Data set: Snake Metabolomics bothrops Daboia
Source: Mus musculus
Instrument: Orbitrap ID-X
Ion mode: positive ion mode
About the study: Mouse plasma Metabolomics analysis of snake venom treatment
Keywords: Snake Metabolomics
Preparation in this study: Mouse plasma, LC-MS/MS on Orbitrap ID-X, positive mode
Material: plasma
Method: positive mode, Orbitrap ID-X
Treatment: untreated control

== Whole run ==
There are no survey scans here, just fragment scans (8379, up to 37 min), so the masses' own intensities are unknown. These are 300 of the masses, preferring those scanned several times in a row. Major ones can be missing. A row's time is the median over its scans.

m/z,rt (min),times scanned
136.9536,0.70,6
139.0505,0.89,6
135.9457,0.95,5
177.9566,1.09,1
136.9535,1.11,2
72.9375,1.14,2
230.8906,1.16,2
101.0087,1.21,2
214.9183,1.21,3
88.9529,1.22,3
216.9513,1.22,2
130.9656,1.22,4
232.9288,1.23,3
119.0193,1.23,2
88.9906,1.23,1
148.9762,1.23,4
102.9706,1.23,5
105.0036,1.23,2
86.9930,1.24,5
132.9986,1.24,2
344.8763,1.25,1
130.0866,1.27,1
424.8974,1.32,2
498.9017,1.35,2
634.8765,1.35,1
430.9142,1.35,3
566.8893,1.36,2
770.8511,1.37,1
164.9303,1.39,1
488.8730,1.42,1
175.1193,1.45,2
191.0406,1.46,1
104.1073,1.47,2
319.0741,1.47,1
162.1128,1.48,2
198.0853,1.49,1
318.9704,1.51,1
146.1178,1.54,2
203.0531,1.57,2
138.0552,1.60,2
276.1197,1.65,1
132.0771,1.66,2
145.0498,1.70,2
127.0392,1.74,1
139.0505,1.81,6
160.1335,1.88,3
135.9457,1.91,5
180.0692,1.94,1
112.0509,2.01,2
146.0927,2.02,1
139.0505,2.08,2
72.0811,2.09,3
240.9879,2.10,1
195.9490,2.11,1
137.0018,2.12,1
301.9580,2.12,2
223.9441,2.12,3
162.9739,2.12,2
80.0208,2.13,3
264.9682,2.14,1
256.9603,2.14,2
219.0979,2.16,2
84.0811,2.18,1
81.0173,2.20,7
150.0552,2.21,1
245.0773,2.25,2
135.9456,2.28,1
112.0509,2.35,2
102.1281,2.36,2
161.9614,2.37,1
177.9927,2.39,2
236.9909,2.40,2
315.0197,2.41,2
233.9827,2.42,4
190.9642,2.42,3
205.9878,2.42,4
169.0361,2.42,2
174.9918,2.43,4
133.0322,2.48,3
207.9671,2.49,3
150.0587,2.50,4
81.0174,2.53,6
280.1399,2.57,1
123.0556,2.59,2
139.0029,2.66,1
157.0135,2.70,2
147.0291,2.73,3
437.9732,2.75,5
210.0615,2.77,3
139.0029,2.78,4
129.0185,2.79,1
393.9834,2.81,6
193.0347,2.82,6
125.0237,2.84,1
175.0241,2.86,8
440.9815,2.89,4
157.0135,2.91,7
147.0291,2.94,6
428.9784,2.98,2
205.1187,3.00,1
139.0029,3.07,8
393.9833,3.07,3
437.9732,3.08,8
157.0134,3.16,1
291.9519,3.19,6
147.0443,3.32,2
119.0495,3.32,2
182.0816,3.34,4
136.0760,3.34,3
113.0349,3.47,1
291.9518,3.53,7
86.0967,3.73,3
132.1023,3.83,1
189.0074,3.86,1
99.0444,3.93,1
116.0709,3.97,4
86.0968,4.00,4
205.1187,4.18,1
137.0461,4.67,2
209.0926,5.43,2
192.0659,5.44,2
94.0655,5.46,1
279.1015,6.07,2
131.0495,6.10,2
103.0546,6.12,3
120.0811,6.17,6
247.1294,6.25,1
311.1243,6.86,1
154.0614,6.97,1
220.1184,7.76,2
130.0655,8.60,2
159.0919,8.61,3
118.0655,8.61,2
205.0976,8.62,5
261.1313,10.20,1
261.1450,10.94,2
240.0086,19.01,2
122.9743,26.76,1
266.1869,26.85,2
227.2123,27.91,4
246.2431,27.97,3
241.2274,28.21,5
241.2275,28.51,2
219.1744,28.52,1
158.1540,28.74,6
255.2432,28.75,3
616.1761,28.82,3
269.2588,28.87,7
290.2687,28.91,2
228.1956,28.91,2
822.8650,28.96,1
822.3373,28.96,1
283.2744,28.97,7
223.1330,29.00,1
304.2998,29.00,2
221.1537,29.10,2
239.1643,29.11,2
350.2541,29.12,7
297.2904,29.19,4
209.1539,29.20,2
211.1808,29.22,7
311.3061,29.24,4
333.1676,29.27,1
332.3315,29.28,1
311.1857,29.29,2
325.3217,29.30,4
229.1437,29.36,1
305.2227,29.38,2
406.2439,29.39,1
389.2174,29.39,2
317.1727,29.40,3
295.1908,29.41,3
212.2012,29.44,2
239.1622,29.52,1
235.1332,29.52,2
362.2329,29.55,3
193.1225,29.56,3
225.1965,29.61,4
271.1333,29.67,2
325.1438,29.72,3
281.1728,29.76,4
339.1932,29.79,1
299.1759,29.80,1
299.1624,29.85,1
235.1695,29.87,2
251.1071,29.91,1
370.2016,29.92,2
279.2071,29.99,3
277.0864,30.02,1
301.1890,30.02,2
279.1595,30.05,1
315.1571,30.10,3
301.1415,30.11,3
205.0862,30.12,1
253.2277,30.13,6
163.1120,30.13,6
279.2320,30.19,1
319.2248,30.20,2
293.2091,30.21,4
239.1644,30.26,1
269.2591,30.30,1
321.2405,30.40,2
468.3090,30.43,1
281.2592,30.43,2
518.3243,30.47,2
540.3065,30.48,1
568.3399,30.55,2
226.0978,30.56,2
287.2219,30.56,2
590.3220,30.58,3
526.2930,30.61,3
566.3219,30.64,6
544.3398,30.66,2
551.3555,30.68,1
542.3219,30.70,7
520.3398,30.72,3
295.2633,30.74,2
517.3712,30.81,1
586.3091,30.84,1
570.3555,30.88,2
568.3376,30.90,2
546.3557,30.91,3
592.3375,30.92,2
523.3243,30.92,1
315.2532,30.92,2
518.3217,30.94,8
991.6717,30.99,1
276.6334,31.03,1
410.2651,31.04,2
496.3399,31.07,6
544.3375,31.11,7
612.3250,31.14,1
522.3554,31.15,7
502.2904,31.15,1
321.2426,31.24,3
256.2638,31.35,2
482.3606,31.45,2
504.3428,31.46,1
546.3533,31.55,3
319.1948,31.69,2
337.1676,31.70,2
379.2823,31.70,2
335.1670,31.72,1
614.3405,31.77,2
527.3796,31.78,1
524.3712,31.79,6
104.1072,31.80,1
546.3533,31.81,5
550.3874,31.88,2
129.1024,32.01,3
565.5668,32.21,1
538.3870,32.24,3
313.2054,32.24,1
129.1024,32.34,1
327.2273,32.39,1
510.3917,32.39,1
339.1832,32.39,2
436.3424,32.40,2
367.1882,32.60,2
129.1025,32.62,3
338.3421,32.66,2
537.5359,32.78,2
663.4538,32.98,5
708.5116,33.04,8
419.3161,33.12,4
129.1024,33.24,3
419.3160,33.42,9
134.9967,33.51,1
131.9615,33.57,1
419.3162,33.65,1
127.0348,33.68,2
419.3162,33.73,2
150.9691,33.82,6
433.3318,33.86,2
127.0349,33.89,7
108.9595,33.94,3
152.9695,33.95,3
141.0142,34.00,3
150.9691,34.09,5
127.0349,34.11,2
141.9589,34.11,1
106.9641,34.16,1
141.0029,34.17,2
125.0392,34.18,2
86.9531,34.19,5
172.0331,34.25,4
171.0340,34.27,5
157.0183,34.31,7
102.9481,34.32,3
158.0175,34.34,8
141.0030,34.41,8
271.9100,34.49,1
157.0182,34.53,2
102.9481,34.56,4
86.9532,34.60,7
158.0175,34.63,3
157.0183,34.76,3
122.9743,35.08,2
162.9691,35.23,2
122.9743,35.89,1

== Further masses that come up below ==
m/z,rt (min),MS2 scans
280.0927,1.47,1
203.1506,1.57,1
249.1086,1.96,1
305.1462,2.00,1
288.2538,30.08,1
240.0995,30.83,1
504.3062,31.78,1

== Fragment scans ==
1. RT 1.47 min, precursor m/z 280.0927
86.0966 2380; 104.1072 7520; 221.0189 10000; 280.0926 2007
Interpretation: Level 2: Glycero-3-phosphocholine | C8H20NO6P | [M+Na]+ | C[N+](C)(C)CCOP(=O)([O-])OCC(O)CO.
Peak assignments: 86.0966 C5H12N+ | 104.1072 C5H14NO+ choline | 221.0189 C5H11NaO6P+ from *CCOP(=O)([O-])OCC(O)CO | 280.0926 precursor

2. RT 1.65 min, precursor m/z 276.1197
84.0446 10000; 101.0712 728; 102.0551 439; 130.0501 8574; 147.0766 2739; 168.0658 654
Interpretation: gamma-Glutamylglutamine, C10H17N3O6, [M+H]+, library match (level 2). SMILES O=C(O)C(N)CCC(=O)NC(CCC(N)=O)C(=O)O The isomer Glu-Gln (NC(=O)CCC(NC(=O)C(N)CCC(=O)O)C(=O)O) fits about as well.
Peak assignments: 84.0446 C4H6NO+ | 101.0712 C4H9N2O+ | 130.0501 C5H8NO3+ | 147.0766 C5H11N2O3+ | 168.0658 C8H10NO3+

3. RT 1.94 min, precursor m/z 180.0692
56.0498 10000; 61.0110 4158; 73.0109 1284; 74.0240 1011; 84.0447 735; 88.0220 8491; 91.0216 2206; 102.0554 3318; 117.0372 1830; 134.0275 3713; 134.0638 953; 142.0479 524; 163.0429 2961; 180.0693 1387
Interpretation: Tentatively 2-amino-4-(2-hydroxyethylsulfanyl)butanoic acid, NC(CCSCCO)C(=O)O (C6H13NO3S, [M+H]+). Confidence 0.57. Class: Carboxylic acids and derivatives.
Chance of each structure for C6H13NO3S [M+H]+: 2-amino-4-(2-hydroxyethylsulfanyl)butanoic acid, NC(CCSCCO)C(=O)O 57% | 4-amino-2-(2-hydroxyethylsulfanyl)butanoic acid, NCCC(SCCO)C(=O)O 5% | not listed 38%
Peak assignments: 56.0498 C3H6N+ | 61.0110 C2H5S+ | 73.0109 C3H5S+ | 74.0240 C2H4NO2+ | 84.0447 C4H6NO+ | 88.0220 C3H6NS+ | 91.0216 C3H7OS+ | 102.0554 C4H8NO2+ | 117.0372 C5H9OS+ | 134.0275 C4H8NO2S+ | 134.0638 C5H12NOS+ | 163.0429 C6H11O3S+ | 180.0693 precursor

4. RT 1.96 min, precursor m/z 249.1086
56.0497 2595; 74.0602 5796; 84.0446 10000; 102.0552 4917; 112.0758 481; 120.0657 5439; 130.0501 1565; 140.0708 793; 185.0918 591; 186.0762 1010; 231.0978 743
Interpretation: Likely gamma-glutamylthreonine, CC(O)C(NC(=O)CCC(N)C(=O)O)C(=O)O (C9H16N2O6, [M+H]+). Confidence 0.77. Class: Carboxylic acids and derivatives.
Chance of each structure for C9H16N2O6 [M+H]+: gamma-glutamylthreonine, CC(O)C(NC(=O)CCC(N)C(=O)O)C(=O)O 77% | not listed 23%
Peak assignments: 56.0497 C3H6N+ | 74.0602 C3H8NO+ | 84.0446 C4H6NO+ | 102.0552 C4H8NO2+ from *CCC(N)C(=O)O | 112.0758 C6H10NO+ | 120.0657 C4H10NO3+ from *NC(C(=O)O)C(C)O | 130.0501 C5H8NO3+ from *C(=O)CCC(N)C(=O)O | 140.0708 C7H10NO2+ | 185.0918 C8H13N2O3+ | 186.0762 C8H12NO4+ | 231.0978 C9H15N2O5+

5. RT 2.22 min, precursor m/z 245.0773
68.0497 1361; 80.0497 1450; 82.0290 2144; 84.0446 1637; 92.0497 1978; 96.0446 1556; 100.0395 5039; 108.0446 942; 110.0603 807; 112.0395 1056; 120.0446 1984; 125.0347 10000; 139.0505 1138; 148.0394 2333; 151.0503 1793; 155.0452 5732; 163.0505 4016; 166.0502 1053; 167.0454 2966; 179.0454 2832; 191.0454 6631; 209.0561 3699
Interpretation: Pseudouridine, C9H12N2O6, [M+H]+, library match (level 2). SMILES O=c1[nH]cc(C2OC(CO)C(O)C2O)c(=O)[nH]1. Class: Nucleosides, nucleotides, and analogues / Nucleoside and nucleotide analogues.
Peak assignments: 68.0497 C4H6N+ | 80.0497 C5H6N+ | 82.0290 C4H4NO+ | 84.0446 C4H6NO+ | 92.0497 C6H6N+ | 96.0446 C5H6NO+ | 108.0446 C6H6NO+ | 110.0603 C6H8NO+ | 112.0395 C5H6NO2+ | 120.0446 C7H6NO+ | 125.0347 C5H5N2O2+ | 139.0505 C6H7N2O2+ | 148.0394 C8H6NO2+ | 151.0503 C7H7N2O2+ | 155.0452 C6H7N2O3+ | 163.0505 C8H7N2O2+ | 166.0502 C8H8NO3+ | 167.0454 C7H7N2O3+ | 179.0454 C8H7N2O3+ | 191.0454 C9H7N2O3+

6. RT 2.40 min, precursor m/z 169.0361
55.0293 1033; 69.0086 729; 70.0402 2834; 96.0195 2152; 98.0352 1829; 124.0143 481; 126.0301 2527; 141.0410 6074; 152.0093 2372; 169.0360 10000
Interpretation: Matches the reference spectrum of Uric acid. Formula C5H4N4O3, ion [M+H]+, structure O=c1[nH]c(=O)c2[nH]c(=O)[nH]c2[nH]1.
Peak assignments: 55.0293 C2H3N2+ | 69.0086 C2HN2O+ | 96.0195 C3H2N3O+ | 98.0352 C3H4N3O+ | 124.0143 C4H2N3O2+ | 126.0301 C4H4N3O2+ | 141.0410 C4H5N4O2+ | 169.0360 precursor

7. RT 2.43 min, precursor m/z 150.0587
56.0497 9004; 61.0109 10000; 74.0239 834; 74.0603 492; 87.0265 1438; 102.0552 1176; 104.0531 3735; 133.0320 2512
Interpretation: C5H11NO2S, seen as [M+H]+. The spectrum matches Methionine, CSCCC(N)C(=O)O (MSI level 2). (Carboxylic acids and derivatives).
Peak assignments: 56.0497 C3H6N+ | 61.0109 C2H5S+ | 74.0239 C2H4NO2+ | 74.0603 C3H8NO+ | 87.0265 C4H7S+ | 102.0552 C4H8NO2+ | 104.0531 C4H10NS+ | 133.0320 C5H9O2S+

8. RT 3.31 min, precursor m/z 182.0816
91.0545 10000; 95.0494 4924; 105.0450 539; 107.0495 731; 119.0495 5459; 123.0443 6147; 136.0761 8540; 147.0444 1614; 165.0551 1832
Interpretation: Level 2: Tyrosine | C9H11NO3 | [M+H]+ | NC(Cc1ccc(O)cc1)C(=O)O.
Peak assignments: 91.0545 C7H7+ benzyl/tropylium | 95.0494 C6H7O+ from *c1ccc(O)cc1 | 107.0495 C7H7O+ hydroxybenzyl | 119.0495 C8H7O+ | 123.0443 C7H7O2+ | 136.0761 C8H10NO+ tyrosine immonium | 147.0444 C9H7O2+ | 165.0551 C9H9O3+

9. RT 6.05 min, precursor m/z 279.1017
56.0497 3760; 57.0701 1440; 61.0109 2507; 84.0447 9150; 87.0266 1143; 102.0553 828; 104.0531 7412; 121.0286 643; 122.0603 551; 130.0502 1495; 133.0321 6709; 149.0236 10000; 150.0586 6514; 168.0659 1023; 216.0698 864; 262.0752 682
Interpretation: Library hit: gamma-Glutamylmethionine; C10H18N2O5S; [M+H]+; NC(CCC(O)=NC(CCSC)C(=O)O)C(=O)O.
Peak assignments: 56.0497 C3H6N+ | 61.0109 C2H5S+ | 84.0447 C4H6NO+ | 87.0266 C4H7S+ | 102.0553 C4H8NO2+ from *CCC(N)C(=O)O | 104.0531 C4H10NS+ | 122.0603 C7H8NO+ | 130.0502 C5H8NO3+ | 133.0321 C5H9O2S+ from *C(CCSC)C(=O)O | 149.0236 C8H5O3+ | 150.0586 C5H12NO2S+ | 168.0659 C8H10NO3+

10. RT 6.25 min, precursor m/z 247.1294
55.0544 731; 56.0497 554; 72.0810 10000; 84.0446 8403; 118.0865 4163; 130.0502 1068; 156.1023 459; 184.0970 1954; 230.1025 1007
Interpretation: Likely gamma-glutamylvaline, CC(C)C(NC(=O)CCC(N)C(=O)O)C(=O)O (C10H18N2O5, [M+H]+). Confidence 0.71.
Chance of each structure for C10H18N2O5 [M+H]+: gamma-glutamylvaline, CC(C)C(NC(=O)CCC(N)C(=O)O)C(=O)O 71% | 2-amino-5-[[(1S)-1-carboxybutyl]amino]-5-oxopentanoic acid, CCCC(NC(=O)CCC(N)C(=O)O)C(=O)O 4% | not listed 25%
Peak assignments: 55.0544 C4H7+ | 56.0497 C3H6N+ | 72.0810 C4H10N+ valine immonium | 84.0446 C4H6NO+ | 118.0865 C5H12NO2+ from *NC(C(=O)O)C(C)C | 130.0502 C5H8NO3+ from *C(=O)CCC(N)C(=O)O | 156.1023 C8H14NO2+ | 184.0970 C9H14NO3+ | 230.1025 C10H16NO5+

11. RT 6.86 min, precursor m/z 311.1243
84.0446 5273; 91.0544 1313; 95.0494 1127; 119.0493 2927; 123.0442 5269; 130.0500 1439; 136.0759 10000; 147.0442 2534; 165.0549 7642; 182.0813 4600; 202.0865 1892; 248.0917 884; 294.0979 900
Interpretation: Putatively Glutamyltyrosine (C14H18N2O6, [M+H]+): NC(CCC(=O)NC(Cc1ccc(O)cc1)C(=O)O)C(=O)O. Compound class: Organic acids and derivatives / Carboxylic acids and derivatives.
Peak assignments: 84.0446 C4H6NO+ | 91.0544 C7H7+ benzyl/tropylium | 95.0494 C6H7O+ from *c1ccc(O)cc1 | 119.0493 C8H7O+ | 123.0442 C7H7O2+ | 130.0500 C5H8NO3+ from *C(=O)CCC(N)C(=O)O | 136.0759 C8H10NO+ tyrosine immonium | 147.0442 C9H7O2+ | 165.0549 C9H9O3+ from *C(Cc1ccc(O)cc1)C(=O)O | 182.0813 C9H12NO3+ from *NC(Cc1ccc(O)cc1)C(=O)O | 202.0865 C12H12NO2+ | 248.0917 C13H14NO4+ | 294.0979 C14H16NO6+

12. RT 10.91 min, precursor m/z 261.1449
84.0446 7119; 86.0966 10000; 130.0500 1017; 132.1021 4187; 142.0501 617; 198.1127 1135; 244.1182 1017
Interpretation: [M+H]+ of C11H20N2O5; a weak lead is 2-[[(4S)-4-amino-4-carboxybutanoyl]amino]hexanoic acid, CCCCC(NC(=O)CCC(N)C(=O)O)C(=O)O or something close to it. Confidence 0.51. Class: Carboxylic acids and derivatives.
Peak assignments: 84.0446 C4H6NO+ | 86.0966 C5H12N+ | 130.0500 C5H8NO3+ | 132.1021 C6H14NO2+ | 142.0501 C6H8NO3+ | 198.1127 C10H16NO3+ | 244.1182 C11H18NO5+

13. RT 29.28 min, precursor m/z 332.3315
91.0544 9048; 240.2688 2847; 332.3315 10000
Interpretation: [M]+ of C23H42N: Benzyl-dimethyl-tetradecylammonium, CCCCCCCCCCCCCC[N+](C)(C)Cc1ccccc1, or an isomer much like it. Confidence 0.93. Class: Benzene and substituted derivatives.
Peak assignments: 91.0544 C7H7+ | 240.2688 C16H34N+ | 332.3315 precursor

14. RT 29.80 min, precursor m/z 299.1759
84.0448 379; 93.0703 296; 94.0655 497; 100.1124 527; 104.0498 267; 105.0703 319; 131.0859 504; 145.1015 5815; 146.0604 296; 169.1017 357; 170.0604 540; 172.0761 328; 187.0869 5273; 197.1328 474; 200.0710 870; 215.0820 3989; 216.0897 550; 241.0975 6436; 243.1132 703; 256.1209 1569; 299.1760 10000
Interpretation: C18H22N2O2, [M+H]+: 6PPD-quinone or an isomer (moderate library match). CC(C)CC(C)NC1=CC(=O)C(Nc2ccccc2)=CC1=O.
Peak assignments: 84.0448 C4H6NO+ | 94.0655 C6H8N+ | 104.0498 C7H6N+ | 146.0604 C9H8NO+ | 170.0604 C11H8NO+ | 172.0761 C11H10NO+ | 187.0869 C11H11N2O+ | 200.0710 C12H10NO2+ | 215.0820 C12H11N2O2+ | 241.0975 C14H13N2O2+ | 243.1132 C14H15N2O2+ | 256.1209 C15H16N2O2+• | 299.1760 precursor

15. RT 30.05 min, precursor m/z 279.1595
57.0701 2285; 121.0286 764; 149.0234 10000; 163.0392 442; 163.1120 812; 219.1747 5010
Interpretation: [M+H]+ of C16H22O4; a weak lead is Diisobutyl phthalate, CC(C)COC(=O)c1ccccc1C(=O)OCC(C)C or something close to it. Confidence 0.56. Class: Benzene and substituted derivatives.
Peak assignments: 57.0701 C4H9+ | 121.0286 C7H5O2+ | 149.0234 C8H5O3+ | 163.0392 C9H7O3+ | 163.1120 C11H15O+

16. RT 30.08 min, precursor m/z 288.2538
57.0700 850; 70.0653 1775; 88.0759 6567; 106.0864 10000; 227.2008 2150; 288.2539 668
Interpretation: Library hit: Lauryl diethanolamide; C16H33NO3; [M+H]+; C(CCCCCC)CCCCC(=O)N(CCO)CCO. The spectrum does not place double bonds or branches. (Lipids and lipid-like molecules / Fatty Acyls).
Peak assignments: 57.0700 C4H9+ | 70.0653 C4H8N+ | 88.0759 C4H10NO+ | 106.0864 C4H12NO2+ | 227.2008 C14H27O2+ | 288.2539 precursor

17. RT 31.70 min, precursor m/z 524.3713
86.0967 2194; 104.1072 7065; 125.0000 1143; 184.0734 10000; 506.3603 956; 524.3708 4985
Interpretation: lysophosphatidylcholine; LPC 18:0; C26H54NO7P; [M+H]+.
Peak assignments: 86.0967 C5H12N+ | 104.1072 C5H14NO+ | 125.0000 C2H6O4P+ | 184.0734 C5H15NO4P+ | 506.3603 C26H53NO6P+ | 524.3708 precursor

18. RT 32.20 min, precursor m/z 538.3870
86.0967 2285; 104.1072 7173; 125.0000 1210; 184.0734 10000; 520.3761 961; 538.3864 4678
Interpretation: [M+H]+ of LPC 19:0, C27H56NO7P (rule-based lipid annotation). Branching and the place of the chain on the backbone are not determined.
Peak assignments: 86.0967 C5H12N+ | 104.1072 C5H14NO+ | 125.0000 C2H6O4P+ | 184.0734 C5H15NO4P+ | 520.3761 C27H55NO6P+ | 538.3864 precursor

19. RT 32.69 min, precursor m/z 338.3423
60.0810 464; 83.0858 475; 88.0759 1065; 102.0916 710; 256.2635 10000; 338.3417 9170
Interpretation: Likely N-cyclohexylhexadecanamide, CCCCCCCCCCCCCCCC(=O)NC1CCCCC1 or a close isomer (C22H43NO, [M+H]+). Confidence 0.73. Class: Fatty Acyls.
Peak assignments: 60.0810 C3H10N+ | 83.0858 C6H11+ | 88.0759 C4H10NO+ | 102.0916 C5H12NO+ | 256.2635 C16H34NO+ | 338.3417 precursor

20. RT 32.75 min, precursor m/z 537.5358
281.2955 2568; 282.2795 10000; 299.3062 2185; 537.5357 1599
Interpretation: Likely N-[2-(hexadecanoylamino)ethyl]hexadecanamide, CCCCCCCCCCCCCCCC(=O)NCCNC(=O)CCCCCCCCCCCCCCC or a close isomer (C34H68N2O2, [M+H]+). Confidence 0.73. Class: Fatty Acyls.
Peak assignments: 281.2955 C18H37N2+ | 282.2795 C18H36NO+ | 299.3062 C18H39N2O+ | 537.5357 precursor

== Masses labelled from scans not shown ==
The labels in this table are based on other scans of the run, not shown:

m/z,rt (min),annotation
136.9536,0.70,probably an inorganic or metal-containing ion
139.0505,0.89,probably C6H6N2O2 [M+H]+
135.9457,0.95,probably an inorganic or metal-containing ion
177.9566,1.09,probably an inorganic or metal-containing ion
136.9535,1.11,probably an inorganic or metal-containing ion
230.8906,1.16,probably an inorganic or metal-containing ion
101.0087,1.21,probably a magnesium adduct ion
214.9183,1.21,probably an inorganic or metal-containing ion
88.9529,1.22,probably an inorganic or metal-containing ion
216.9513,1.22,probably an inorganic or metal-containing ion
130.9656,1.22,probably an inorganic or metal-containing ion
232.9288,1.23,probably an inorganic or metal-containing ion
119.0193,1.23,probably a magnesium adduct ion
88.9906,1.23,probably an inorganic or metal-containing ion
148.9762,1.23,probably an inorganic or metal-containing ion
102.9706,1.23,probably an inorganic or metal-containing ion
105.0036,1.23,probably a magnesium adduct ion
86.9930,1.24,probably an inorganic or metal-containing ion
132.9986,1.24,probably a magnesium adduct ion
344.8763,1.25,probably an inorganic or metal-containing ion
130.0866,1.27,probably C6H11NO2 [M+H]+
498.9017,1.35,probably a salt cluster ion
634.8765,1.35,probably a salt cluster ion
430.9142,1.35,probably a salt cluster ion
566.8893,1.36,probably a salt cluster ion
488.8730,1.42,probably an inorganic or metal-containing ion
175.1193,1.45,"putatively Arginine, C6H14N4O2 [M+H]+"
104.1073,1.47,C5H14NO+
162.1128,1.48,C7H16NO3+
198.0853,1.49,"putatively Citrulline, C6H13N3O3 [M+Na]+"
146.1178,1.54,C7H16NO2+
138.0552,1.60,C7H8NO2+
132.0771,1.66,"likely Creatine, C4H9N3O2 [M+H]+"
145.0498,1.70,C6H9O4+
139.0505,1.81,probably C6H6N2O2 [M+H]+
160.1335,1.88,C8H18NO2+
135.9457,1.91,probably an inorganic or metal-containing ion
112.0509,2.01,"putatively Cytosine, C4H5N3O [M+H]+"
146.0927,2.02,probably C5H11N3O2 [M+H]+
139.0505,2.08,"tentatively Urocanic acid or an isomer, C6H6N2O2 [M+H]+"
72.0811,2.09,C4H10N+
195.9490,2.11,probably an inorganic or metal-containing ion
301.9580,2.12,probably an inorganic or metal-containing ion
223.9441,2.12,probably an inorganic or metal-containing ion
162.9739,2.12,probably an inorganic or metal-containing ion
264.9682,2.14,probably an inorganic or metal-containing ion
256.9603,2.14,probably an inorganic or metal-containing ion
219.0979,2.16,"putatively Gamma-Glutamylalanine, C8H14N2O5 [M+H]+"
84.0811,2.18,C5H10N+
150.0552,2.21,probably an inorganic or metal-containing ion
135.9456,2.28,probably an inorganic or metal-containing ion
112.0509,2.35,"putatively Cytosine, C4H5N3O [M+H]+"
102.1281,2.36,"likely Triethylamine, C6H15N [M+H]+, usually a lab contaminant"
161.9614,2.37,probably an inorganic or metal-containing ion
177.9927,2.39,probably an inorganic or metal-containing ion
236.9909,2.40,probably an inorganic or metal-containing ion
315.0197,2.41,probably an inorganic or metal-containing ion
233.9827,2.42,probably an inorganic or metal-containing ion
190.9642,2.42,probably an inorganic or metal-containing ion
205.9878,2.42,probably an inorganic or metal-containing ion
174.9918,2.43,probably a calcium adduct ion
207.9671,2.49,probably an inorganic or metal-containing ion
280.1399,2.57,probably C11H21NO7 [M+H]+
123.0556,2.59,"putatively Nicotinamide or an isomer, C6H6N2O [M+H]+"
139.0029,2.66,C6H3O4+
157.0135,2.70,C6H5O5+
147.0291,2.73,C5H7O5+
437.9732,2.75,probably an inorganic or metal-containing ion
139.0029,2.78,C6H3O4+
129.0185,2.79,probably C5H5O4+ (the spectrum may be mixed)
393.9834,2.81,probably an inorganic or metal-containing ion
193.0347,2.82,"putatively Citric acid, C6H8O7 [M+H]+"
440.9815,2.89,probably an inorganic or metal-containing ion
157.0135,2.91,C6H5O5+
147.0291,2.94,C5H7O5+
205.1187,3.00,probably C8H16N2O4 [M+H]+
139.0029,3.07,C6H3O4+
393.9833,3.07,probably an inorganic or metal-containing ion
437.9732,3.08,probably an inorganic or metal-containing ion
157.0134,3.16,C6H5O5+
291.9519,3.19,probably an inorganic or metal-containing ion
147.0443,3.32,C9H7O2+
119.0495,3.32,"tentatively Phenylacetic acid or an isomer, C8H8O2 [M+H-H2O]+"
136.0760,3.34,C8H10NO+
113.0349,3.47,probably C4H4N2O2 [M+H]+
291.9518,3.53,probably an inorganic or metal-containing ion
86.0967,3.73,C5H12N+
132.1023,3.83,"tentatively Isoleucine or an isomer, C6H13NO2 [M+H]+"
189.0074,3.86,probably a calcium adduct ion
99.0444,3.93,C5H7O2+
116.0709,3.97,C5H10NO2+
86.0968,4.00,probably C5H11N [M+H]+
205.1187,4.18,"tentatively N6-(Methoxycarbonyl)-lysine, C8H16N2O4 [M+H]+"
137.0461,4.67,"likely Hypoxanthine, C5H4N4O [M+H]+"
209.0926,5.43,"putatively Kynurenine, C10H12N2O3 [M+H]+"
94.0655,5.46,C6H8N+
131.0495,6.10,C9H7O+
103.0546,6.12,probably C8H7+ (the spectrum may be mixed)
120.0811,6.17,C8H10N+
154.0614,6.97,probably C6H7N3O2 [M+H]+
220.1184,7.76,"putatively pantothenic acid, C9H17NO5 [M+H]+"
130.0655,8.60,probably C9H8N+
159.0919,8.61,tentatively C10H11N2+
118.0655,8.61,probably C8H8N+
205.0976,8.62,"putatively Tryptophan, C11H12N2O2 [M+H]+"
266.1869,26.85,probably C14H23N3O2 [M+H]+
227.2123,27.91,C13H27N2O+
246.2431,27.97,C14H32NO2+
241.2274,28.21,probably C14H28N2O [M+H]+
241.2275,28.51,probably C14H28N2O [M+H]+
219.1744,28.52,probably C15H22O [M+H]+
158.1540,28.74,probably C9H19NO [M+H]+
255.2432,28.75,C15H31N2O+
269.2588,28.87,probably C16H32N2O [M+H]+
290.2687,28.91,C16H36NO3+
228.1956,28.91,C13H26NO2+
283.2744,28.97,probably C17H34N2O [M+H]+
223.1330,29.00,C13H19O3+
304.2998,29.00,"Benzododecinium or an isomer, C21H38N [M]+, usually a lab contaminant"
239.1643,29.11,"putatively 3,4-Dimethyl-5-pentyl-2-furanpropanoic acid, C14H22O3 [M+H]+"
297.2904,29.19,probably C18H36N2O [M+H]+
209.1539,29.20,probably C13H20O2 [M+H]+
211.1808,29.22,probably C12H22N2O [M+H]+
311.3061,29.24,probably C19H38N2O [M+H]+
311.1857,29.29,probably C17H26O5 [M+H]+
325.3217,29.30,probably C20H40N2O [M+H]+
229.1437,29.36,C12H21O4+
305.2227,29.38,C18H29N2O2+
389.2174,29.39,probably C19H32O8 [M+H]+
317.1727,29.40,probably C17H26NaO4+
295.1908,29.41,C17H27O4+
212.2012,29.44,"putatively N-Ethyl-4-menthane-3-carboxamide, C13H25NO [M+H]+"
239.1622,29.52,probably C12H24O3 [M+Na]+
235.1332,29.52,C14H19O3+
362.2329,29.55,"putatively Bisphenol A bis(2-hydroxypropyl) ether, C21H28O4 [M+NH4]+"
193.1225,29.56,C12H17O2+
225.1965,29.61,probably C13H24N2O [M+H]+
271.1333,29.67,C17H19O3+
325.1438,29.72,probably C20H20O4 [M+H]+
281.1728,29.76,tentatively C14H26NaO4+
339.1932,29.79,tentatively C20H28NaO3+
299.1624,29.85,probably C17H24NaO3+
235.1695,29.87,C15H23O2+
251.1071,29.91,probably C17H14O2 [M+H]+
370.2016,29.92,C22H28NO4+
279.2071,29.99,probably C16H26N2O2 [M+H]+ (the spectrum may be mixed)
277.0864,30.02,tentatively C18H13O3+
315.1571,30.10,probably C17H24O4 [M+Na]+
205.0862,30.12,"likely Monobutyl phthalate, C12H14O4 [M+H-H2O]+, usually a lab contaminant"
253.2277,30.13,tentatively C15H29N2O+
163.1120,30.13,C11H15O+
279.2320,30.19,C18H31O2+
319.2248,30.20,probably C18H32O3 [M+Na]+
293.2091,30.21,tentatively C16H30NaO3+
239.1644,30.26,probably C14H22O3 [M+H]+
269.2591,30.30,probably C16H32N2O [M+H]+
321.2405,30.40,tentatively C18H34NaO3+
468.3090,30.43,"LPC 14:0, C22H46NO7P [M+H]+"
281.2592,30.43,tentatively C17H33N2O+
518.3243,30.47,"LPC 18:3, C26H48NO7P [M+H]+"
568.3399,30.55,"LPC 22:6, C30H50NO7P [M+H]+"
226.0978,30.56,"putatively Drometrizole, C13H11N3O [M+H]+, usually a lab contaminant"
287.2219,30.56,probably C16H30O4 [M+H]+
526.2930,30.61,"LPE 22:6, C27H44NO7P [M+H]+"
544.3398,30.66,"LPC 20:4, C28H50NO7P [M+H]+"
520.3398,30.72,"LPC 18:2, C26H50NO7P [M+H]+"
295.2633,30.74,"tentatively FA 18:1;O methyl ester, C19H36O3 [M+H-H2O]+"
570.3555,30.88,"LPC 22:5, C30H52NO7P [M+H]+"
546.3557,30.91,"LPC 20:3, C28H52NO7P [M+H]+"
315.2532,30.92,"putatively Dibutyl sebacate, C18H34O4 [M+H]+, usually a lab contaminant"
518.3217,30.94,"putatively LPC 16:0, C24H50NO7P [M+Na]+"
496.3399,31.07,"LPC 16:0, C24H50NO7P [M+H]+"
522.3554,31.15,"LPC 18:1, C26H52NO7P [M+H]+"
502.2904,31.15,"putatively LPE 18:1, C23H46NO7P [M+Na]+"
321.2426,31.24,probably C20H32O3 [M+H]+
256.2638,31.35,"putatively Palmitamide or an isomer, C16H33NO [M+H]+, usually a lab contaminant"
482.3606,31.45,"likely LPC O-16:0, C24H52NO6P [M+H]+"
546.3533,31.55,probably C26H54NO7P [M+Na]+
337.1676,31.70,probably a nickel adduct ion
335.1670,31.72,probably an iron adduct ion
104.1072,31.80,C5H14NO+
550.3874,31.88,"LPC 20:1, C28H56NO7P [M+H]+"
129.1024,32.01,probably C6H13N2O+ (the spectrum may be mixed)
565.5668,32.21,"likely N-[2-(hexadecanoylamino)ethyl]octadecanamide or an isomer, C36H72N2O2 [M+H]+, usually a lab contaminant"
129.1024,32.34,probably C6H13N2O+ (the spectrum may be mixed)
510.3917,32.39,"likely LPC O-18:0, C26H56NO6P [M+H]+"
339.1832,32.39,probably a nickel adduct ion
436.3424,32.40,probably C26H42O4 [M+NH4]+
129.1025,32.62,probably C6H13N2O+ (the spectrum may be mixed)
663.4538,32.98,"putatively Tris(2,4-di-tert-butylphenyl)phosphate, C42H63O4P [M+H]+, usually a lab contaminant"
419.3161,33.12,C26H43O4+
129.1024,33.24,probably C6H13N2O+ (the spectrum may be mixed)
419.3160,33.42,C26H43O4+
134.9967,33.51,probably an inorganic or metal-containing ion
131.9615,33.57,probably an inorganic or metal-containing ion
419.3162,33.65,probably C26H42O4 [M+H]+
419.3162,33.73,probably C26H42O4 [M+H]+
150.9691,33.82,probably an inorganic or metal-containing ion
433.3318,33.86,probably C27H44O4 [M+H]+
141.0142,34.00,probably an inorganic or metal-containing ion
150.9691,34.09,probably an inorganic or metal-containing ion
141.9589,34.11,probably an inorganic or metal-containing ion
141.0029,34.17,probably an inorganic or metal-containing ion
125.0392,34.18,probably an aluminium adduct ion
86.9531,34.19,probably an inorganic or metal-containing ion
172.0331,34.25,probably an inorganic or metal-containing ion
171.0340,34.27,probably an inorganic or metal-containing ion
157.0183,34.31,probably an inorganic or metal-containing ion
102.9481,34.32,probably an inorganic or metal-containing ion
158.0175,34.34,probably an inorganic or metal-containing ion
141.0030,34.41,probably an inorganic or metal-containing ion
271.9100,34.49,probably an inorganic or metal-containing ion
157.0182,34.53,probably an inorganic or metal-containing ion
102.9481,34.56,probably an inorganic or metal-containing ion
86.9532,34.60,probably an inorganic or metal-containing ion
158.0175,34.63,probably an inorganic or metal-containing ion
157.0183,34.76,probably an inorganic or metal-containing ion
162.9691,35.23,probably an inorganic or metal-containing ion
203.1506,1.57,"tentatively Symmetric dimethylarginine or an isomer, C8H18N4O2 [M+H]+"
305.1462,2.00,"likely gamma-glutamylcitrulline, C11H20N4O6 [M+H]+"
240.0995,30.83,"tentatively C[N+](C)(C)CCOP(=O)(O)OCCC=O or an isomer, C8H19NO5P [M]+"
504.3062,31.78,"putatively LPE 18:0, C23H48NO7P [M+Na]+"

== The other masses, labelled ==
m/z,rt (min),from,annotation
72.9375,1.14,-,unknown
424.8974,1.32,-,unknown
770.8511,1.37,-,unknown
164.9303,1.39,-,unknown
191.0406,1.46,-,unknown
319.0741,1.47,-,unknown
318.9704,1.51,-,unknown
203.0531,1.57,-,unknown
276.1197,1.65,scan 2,"putatively gamma-Glutamylglutamine or an isomer, C10H17N3O6 [M+H]+"
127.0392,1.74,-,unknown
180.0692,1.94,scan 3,"tentatively 2-amino-4-(2-hydroxyethylsulfanyl)butanoic acid, C6H13NO3S [M+H]+"
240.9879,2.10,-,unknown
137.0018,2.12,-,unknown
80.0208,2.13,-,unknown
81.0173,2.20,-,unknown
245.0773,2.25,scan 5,"putatively Pseudouridine, C9H12N2O6 [M+H]+"
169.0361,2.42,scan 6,"putatively Uric acid, C5H4N4O3 [M+H]+"
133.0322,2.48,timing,probably [M+H-NH3]+ of the molecule that gives 150.0587 (putatively Methionine)
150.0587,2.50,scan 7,"putatively Methionine, C5H11NO2S [M+H]+"
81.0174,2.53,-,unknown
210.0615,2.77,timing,probably [M+NH4]+ of the molecule that gives 193.0347 (putatively Citric acid)
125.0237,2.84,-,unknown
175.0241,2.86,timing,probably [M+H-H2O]+ of the molecule that gives 193.0347 (putatively Citric acid)
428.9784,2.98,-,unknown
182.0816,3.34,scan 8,"putatively Tyrosine, C9H11NO3 [M+H]+"
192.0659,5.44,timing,probably [M+H-NH3]+ of the molecule that gives 209.0926 (putatively Kynurenine)
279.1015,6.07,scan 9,"putatively gamma-Glutamylmethionine, C10H18N2O5S [M+H]+"
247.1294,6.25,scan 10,"likely gamma-glutamylvaline, C10H18N2O5 [M+H]+"
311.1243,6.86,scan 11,"putatively Glutamyltyrosine, C14H18N2O6 [M+H]+"
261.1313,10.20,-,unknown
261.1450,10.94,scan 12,"tentatively 2-[[(4S)-4-amino-4-carboxybutanoyl]amino]hexanoic acid or an isomer, C11H20N2O5 [M+H]+"
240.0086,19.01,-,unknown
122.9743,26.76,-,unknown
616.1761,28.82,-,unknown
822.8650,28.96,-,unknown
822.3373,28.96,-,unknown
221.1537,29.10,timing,"probably [M+H-H2O]+ of the molecule that gives 239.1643 (putatively 3,4-Dimethyl-5-pentyl-2-furanpropanoic acid)"
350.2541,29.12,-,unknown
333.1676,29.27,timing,probably [M+Na]+ of the molecule that gives 311.1857 (C17H26O5)
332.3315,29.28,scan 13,"Benzyl-dimethyl-tetradecylammonium or an isomer, C23H42N [M]+, usually a lab contaminant"
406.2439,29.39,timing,probably [M+NH4]+ of the molecule that gives 389.2174 (C19H32O8)
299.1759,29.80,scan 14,"tentatively 6PPD-quinone or an isomer, C18H22N2O2 [M+H]+, usually a lab contaminant"
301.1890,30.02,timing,probably [M+Na]+ of the molecule that gives 279.2071 (C16H26N2O2)
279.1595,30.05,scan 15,"tentatively Diisobutyl phthalate or an isomer, C16H22O4 [M+H]+, usually a lab contaminant"
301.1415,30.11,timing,"probably [M+Na]+ of the molecule that gives 279.1595 (tentatively Diisobutyl phthalate or an isomer), usually a lab contaminant"
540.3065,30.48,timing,probably [M+Na]+ of the molecule that gives 518.3243 (LPC 18:3)
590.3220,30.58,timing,probably [M+Na]+ of the molecule that gives 568.3399 (LPC 22:6)
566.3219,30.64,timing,probably [M+Na]+ of the molecule that gives 544.3398 (LPC 20:4)
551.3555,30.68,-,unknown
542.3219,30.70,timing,probably [M+Na]+ of the molecule that gives 520.3398 (LPC 18:2)
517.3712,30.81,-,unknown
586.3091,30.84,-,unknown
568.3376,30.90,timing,probably [M+Na]+ of the molecule that gives 546.3557 (LPC 20:3)
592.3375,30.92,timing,probably [M+Na]+ of the molecule that gives 570.3555 (LPC 22:5)
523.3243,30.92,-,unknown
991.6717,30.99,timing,probably [2M+H]+ of the molecule that gives 496.3399 (LPC 16:0)
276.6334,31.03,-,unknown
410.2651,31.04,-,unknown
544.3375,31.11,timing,probably [M+Na]+ of the molecule that gives 522.3554 (LPC 18:1)
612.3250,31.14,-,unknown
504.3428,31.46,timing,probably [M+Na]+ of the molecule that gives 482.3606 (likely LPC O-16:0)
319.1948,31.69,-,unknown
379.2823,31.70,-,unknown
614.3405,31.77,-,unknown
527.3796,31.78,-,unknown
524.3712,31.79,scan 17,"LPC 18:0, C26H54NO7P [M+H]+"
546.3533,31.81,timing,probably [M+Na]+ of the molecule that gives 524.3712 (LPC 18:0)
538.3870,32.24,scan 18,"LPC 19:0, C27H56NO7P [M+H]+"
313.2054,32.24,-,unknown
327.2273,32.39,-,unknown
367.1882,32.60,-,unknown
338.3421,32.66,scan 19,"likely N-cyclohexylhexadecanamide or an isomer, C22H43NO [M+H]+, usually a lab contaminant"
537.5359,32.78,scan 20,"likely N-[2-(hexadecanoylamino)ethyl]hexadecanamide or an isomer, C34H68N2O2 [M+H]+, usually a lab contaminant"
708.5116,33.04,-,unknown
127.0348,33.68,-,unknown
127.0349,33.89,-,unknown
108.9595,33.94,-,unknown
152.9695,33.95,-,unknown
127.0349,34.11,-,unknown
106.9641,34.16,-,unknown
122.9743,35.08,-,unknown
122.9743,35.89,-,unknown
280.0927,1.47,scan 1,"putatively Glycero-3-phosphocholine, C8H20NO6P [M+Na]+"
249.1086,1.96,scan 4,"likely gamma-glutamylthreonine, C9H16N2O6 [M+H]+"
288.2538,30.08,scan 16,"putatively Lauryl diethanolamide or an isomer, C16H33NO3 [M+H]+, usually a lab contaminant"

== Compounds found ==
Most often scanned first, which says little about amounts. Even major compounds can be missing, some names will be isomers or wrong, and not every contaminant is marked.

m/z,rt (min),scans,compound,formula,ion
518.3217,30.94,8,putatively LPC 16:0,C24H50NO7P,[M+Na]+
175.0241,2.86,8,putatively Citric acid,C6H8O7,probably [M+H-H2O]+
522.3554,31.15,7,LPC 18:1,C26H52NO7P,[M+H]+
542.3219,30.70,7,LPC 18:2,C26H50NO7P,probably [M+Na]+
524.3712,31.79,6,LPC 18:0,C26H54NO7P,[M+H]+
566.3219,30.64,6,LPC 20:4,C28H50NO7P,probably [M+Na]+
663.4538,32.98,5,"putatively Tris(2,4-di-tert-butylphenyl)phosphate, usually a lab contaminant",C42H63O4P,[M+H]+
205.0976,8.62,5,putatively Tryptophan,C11H12N2O2,[M+H]+
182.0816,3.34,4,putatively Tyrosine,C9H11NO3,[M+H]+
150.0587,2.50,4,putatively Methionine,C5H11NO2S,[M+H]+
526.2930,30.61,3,LPE 22:6,C27H44NO7P,[M+H]+
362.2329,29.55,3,putatively Bisphenol A bis(2-hydroxypropyl) ether,C21H28O4,[M+NH4]+
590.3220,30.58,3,LPC 22:6,C30H50NO7P,probably [M+Na]+
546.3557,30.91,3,LPC 20:3,C28H52NO7P,[M+H]+
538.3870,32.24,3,LPC 19:0,C27H56NO7P,[M+H]+
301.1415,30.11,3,"tentatively Diisobutyl phthalate or an isomer, usually a lab contaminant",C16H22O4,probably [M+Na]+
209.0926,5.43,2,putatively Kynurenine,C10H12N2O3,[M+H]+
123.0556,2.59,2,putatively Nicotinamide or an isomer,C6H6N2O,[M+H]+
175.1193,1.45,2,putatively Arginine,C6H14N4O2,[M+H]+
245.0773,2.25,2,putatively Pseudouridine,C9H12N2O6,[M+H]+
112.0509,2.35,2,putatively Cytosine,C4H5N3O,[M+H]+
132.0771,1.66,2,likely Creatine,C4H9N3O2,[M+H]+
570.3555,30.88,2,LPC 22:5,C30H52NO7P,[M+H]+
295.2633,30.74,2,tentatively FA 18:1;O methyl ester,C19H36O3,[M+H-H2O]+
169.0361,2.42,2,putatively Uric acid,C5H4N4O3,[M+H]+
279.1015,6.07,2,putatively gamma-Glutamylmethionine,C10H18N2O5S,[M+H]+
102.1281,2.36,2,"likely Triethylamine, usually a lab contaminant",C6H15N,[M+H]+
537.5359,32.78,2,"likely N-[2-(hexadecanoylamino)ethyl]hexadecanamide or an isomer, usually a lab contaminant",C34H68N2O2,[M+H]+
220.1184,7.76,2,putatively pantothenic acid,C9H17NO5,[M+H]+
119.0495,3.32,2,tentatively Phenylacetic acid or an isomer,C8H8O2,[M+H-H2O]+
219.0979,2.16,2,putatively Gamma-Glutamylalanine,C8H14N2O5,[M+H]+
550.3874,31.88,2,LPC 20:1,C28H56NO7P,[M+H]+
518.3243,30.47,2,LPC 18:3,C26H48NO7P,[M+H]+
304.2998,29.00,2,"Benzododecinium or an isomer, usually a lab contaminant",C21H38N,[M]+
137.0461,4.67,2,likely Hypoxanthine,C5H4N4O,[M+H]+
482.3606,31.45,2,likely LPC O-16:0,C24H52NO6P,[M+H]+
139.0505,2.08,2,tentatively Urocanic acid or an isomer,C6H6N2O2,[M+H]+
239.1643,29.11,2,"putatively 3,4-Dimethyl-5-pentyl-2-furanpropanoic acid",C14H22O3,[M+H]+
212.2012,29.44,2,putatively N-Ethyl-4-menthane-3-carboxamide,C13H25NO,[M+H]+
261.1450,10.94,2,tentatively 2-[[(4S)-4-amino-4-carboxybutanoyl]amino]hexanoic acid or an isomer,C11H20N2O5,[M+H]+
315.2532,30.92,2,"putatively Dibutyl sebacate, usually a lab contaminant",C18H34O4,[M+H]+
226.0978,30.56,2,"putatively Drometrizole, usually a lab contaminant",C13H11N3O,[M+H]+
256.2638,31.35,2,"putatively Palmitamide or an isomer, usually a lab contaminant",C16H33NO,[M+H]+
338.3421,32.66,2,"likely N-cyclohexylhexadecanamide or an isomer, usually a lab contaminant",C22H43NO,[M+H]+
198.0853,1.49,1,putatively Citrulline,C6H13N3O3,[M+Na]+
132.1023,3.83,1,tentatively Isoleucine or an isomer,C6H13NO2,[M+H]+
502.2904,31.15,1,putatively LPE 18:1,C23H46NO7P,[M+Na]+
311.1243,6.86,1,putatively Glutamyltyrosine,C14H18N2O6,[M+H]+
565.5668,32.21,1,"likely N-[2-(hexadecanoylamino)ethyl]octadecanamide or an isomer, usually a lab contaminant",C36H72N2O2,[M+H]+
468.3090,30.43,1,LPC 14:0,C22H46NO7P,[M+H]+
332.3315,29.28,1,"Benzyl-dimethyl-tetradecylammonium or an isomer, usually a lab contaminant",C23H42N,[M]+
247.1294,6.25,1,likely gamma-glutamylvaline,C10H18N2O5,[M+H]+
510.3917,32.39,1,likely LPC O-18:0,C26H56NO6P,[M+H]+
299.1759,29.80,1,"tentatively 6PPD-quinone or an isomer, usually a lab contaminant",C18H22N2O2,[M+H]+
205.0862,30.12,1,"likely Monobutyl phthalate, usually a lab contaminant",C12H14O4,[M+H-H2O]+
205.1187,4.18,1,tentatively N6-(Methoxycarbonyl)-lysine,C8H16N2O4,[M+H]+
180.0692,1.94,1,tentatively 2-amino-4-(2-hydroxyethylsulfanyl)butanoic acid,C6H13NO3S,[M+H]+
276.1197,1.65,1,putatively gamma-Glutamylglutamine or an isomer,C10H17N3O6,[M+H]+
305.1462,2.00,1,likely gamma-glutamylcitrulline,C11H20N4O6,[M+H]+
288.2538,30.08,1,"putatively Lauryl diethanolamide or an isomer, usually a lab contaminant",C16H33NO3,[M+H]+
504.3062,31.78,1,putatively LPE 18:0,C23H48NO7P,[M+Na]+
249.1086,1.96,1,likely gamma-glutamylthreonine,C9H16N2O6,[M+H]+
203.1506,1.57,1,tentatively Symmetric dimethylarginine or an isomer,C8H18N4O2,[M+H]+
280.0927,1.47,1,putatively Glycero-3-phosphocholine,C8H20NO6P,[M+Na]+
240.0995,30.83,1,tentatively C[N+](C)(C)CCOP(=O)(O)OCCC=O or an isomer,C8H19NO5P,[M]+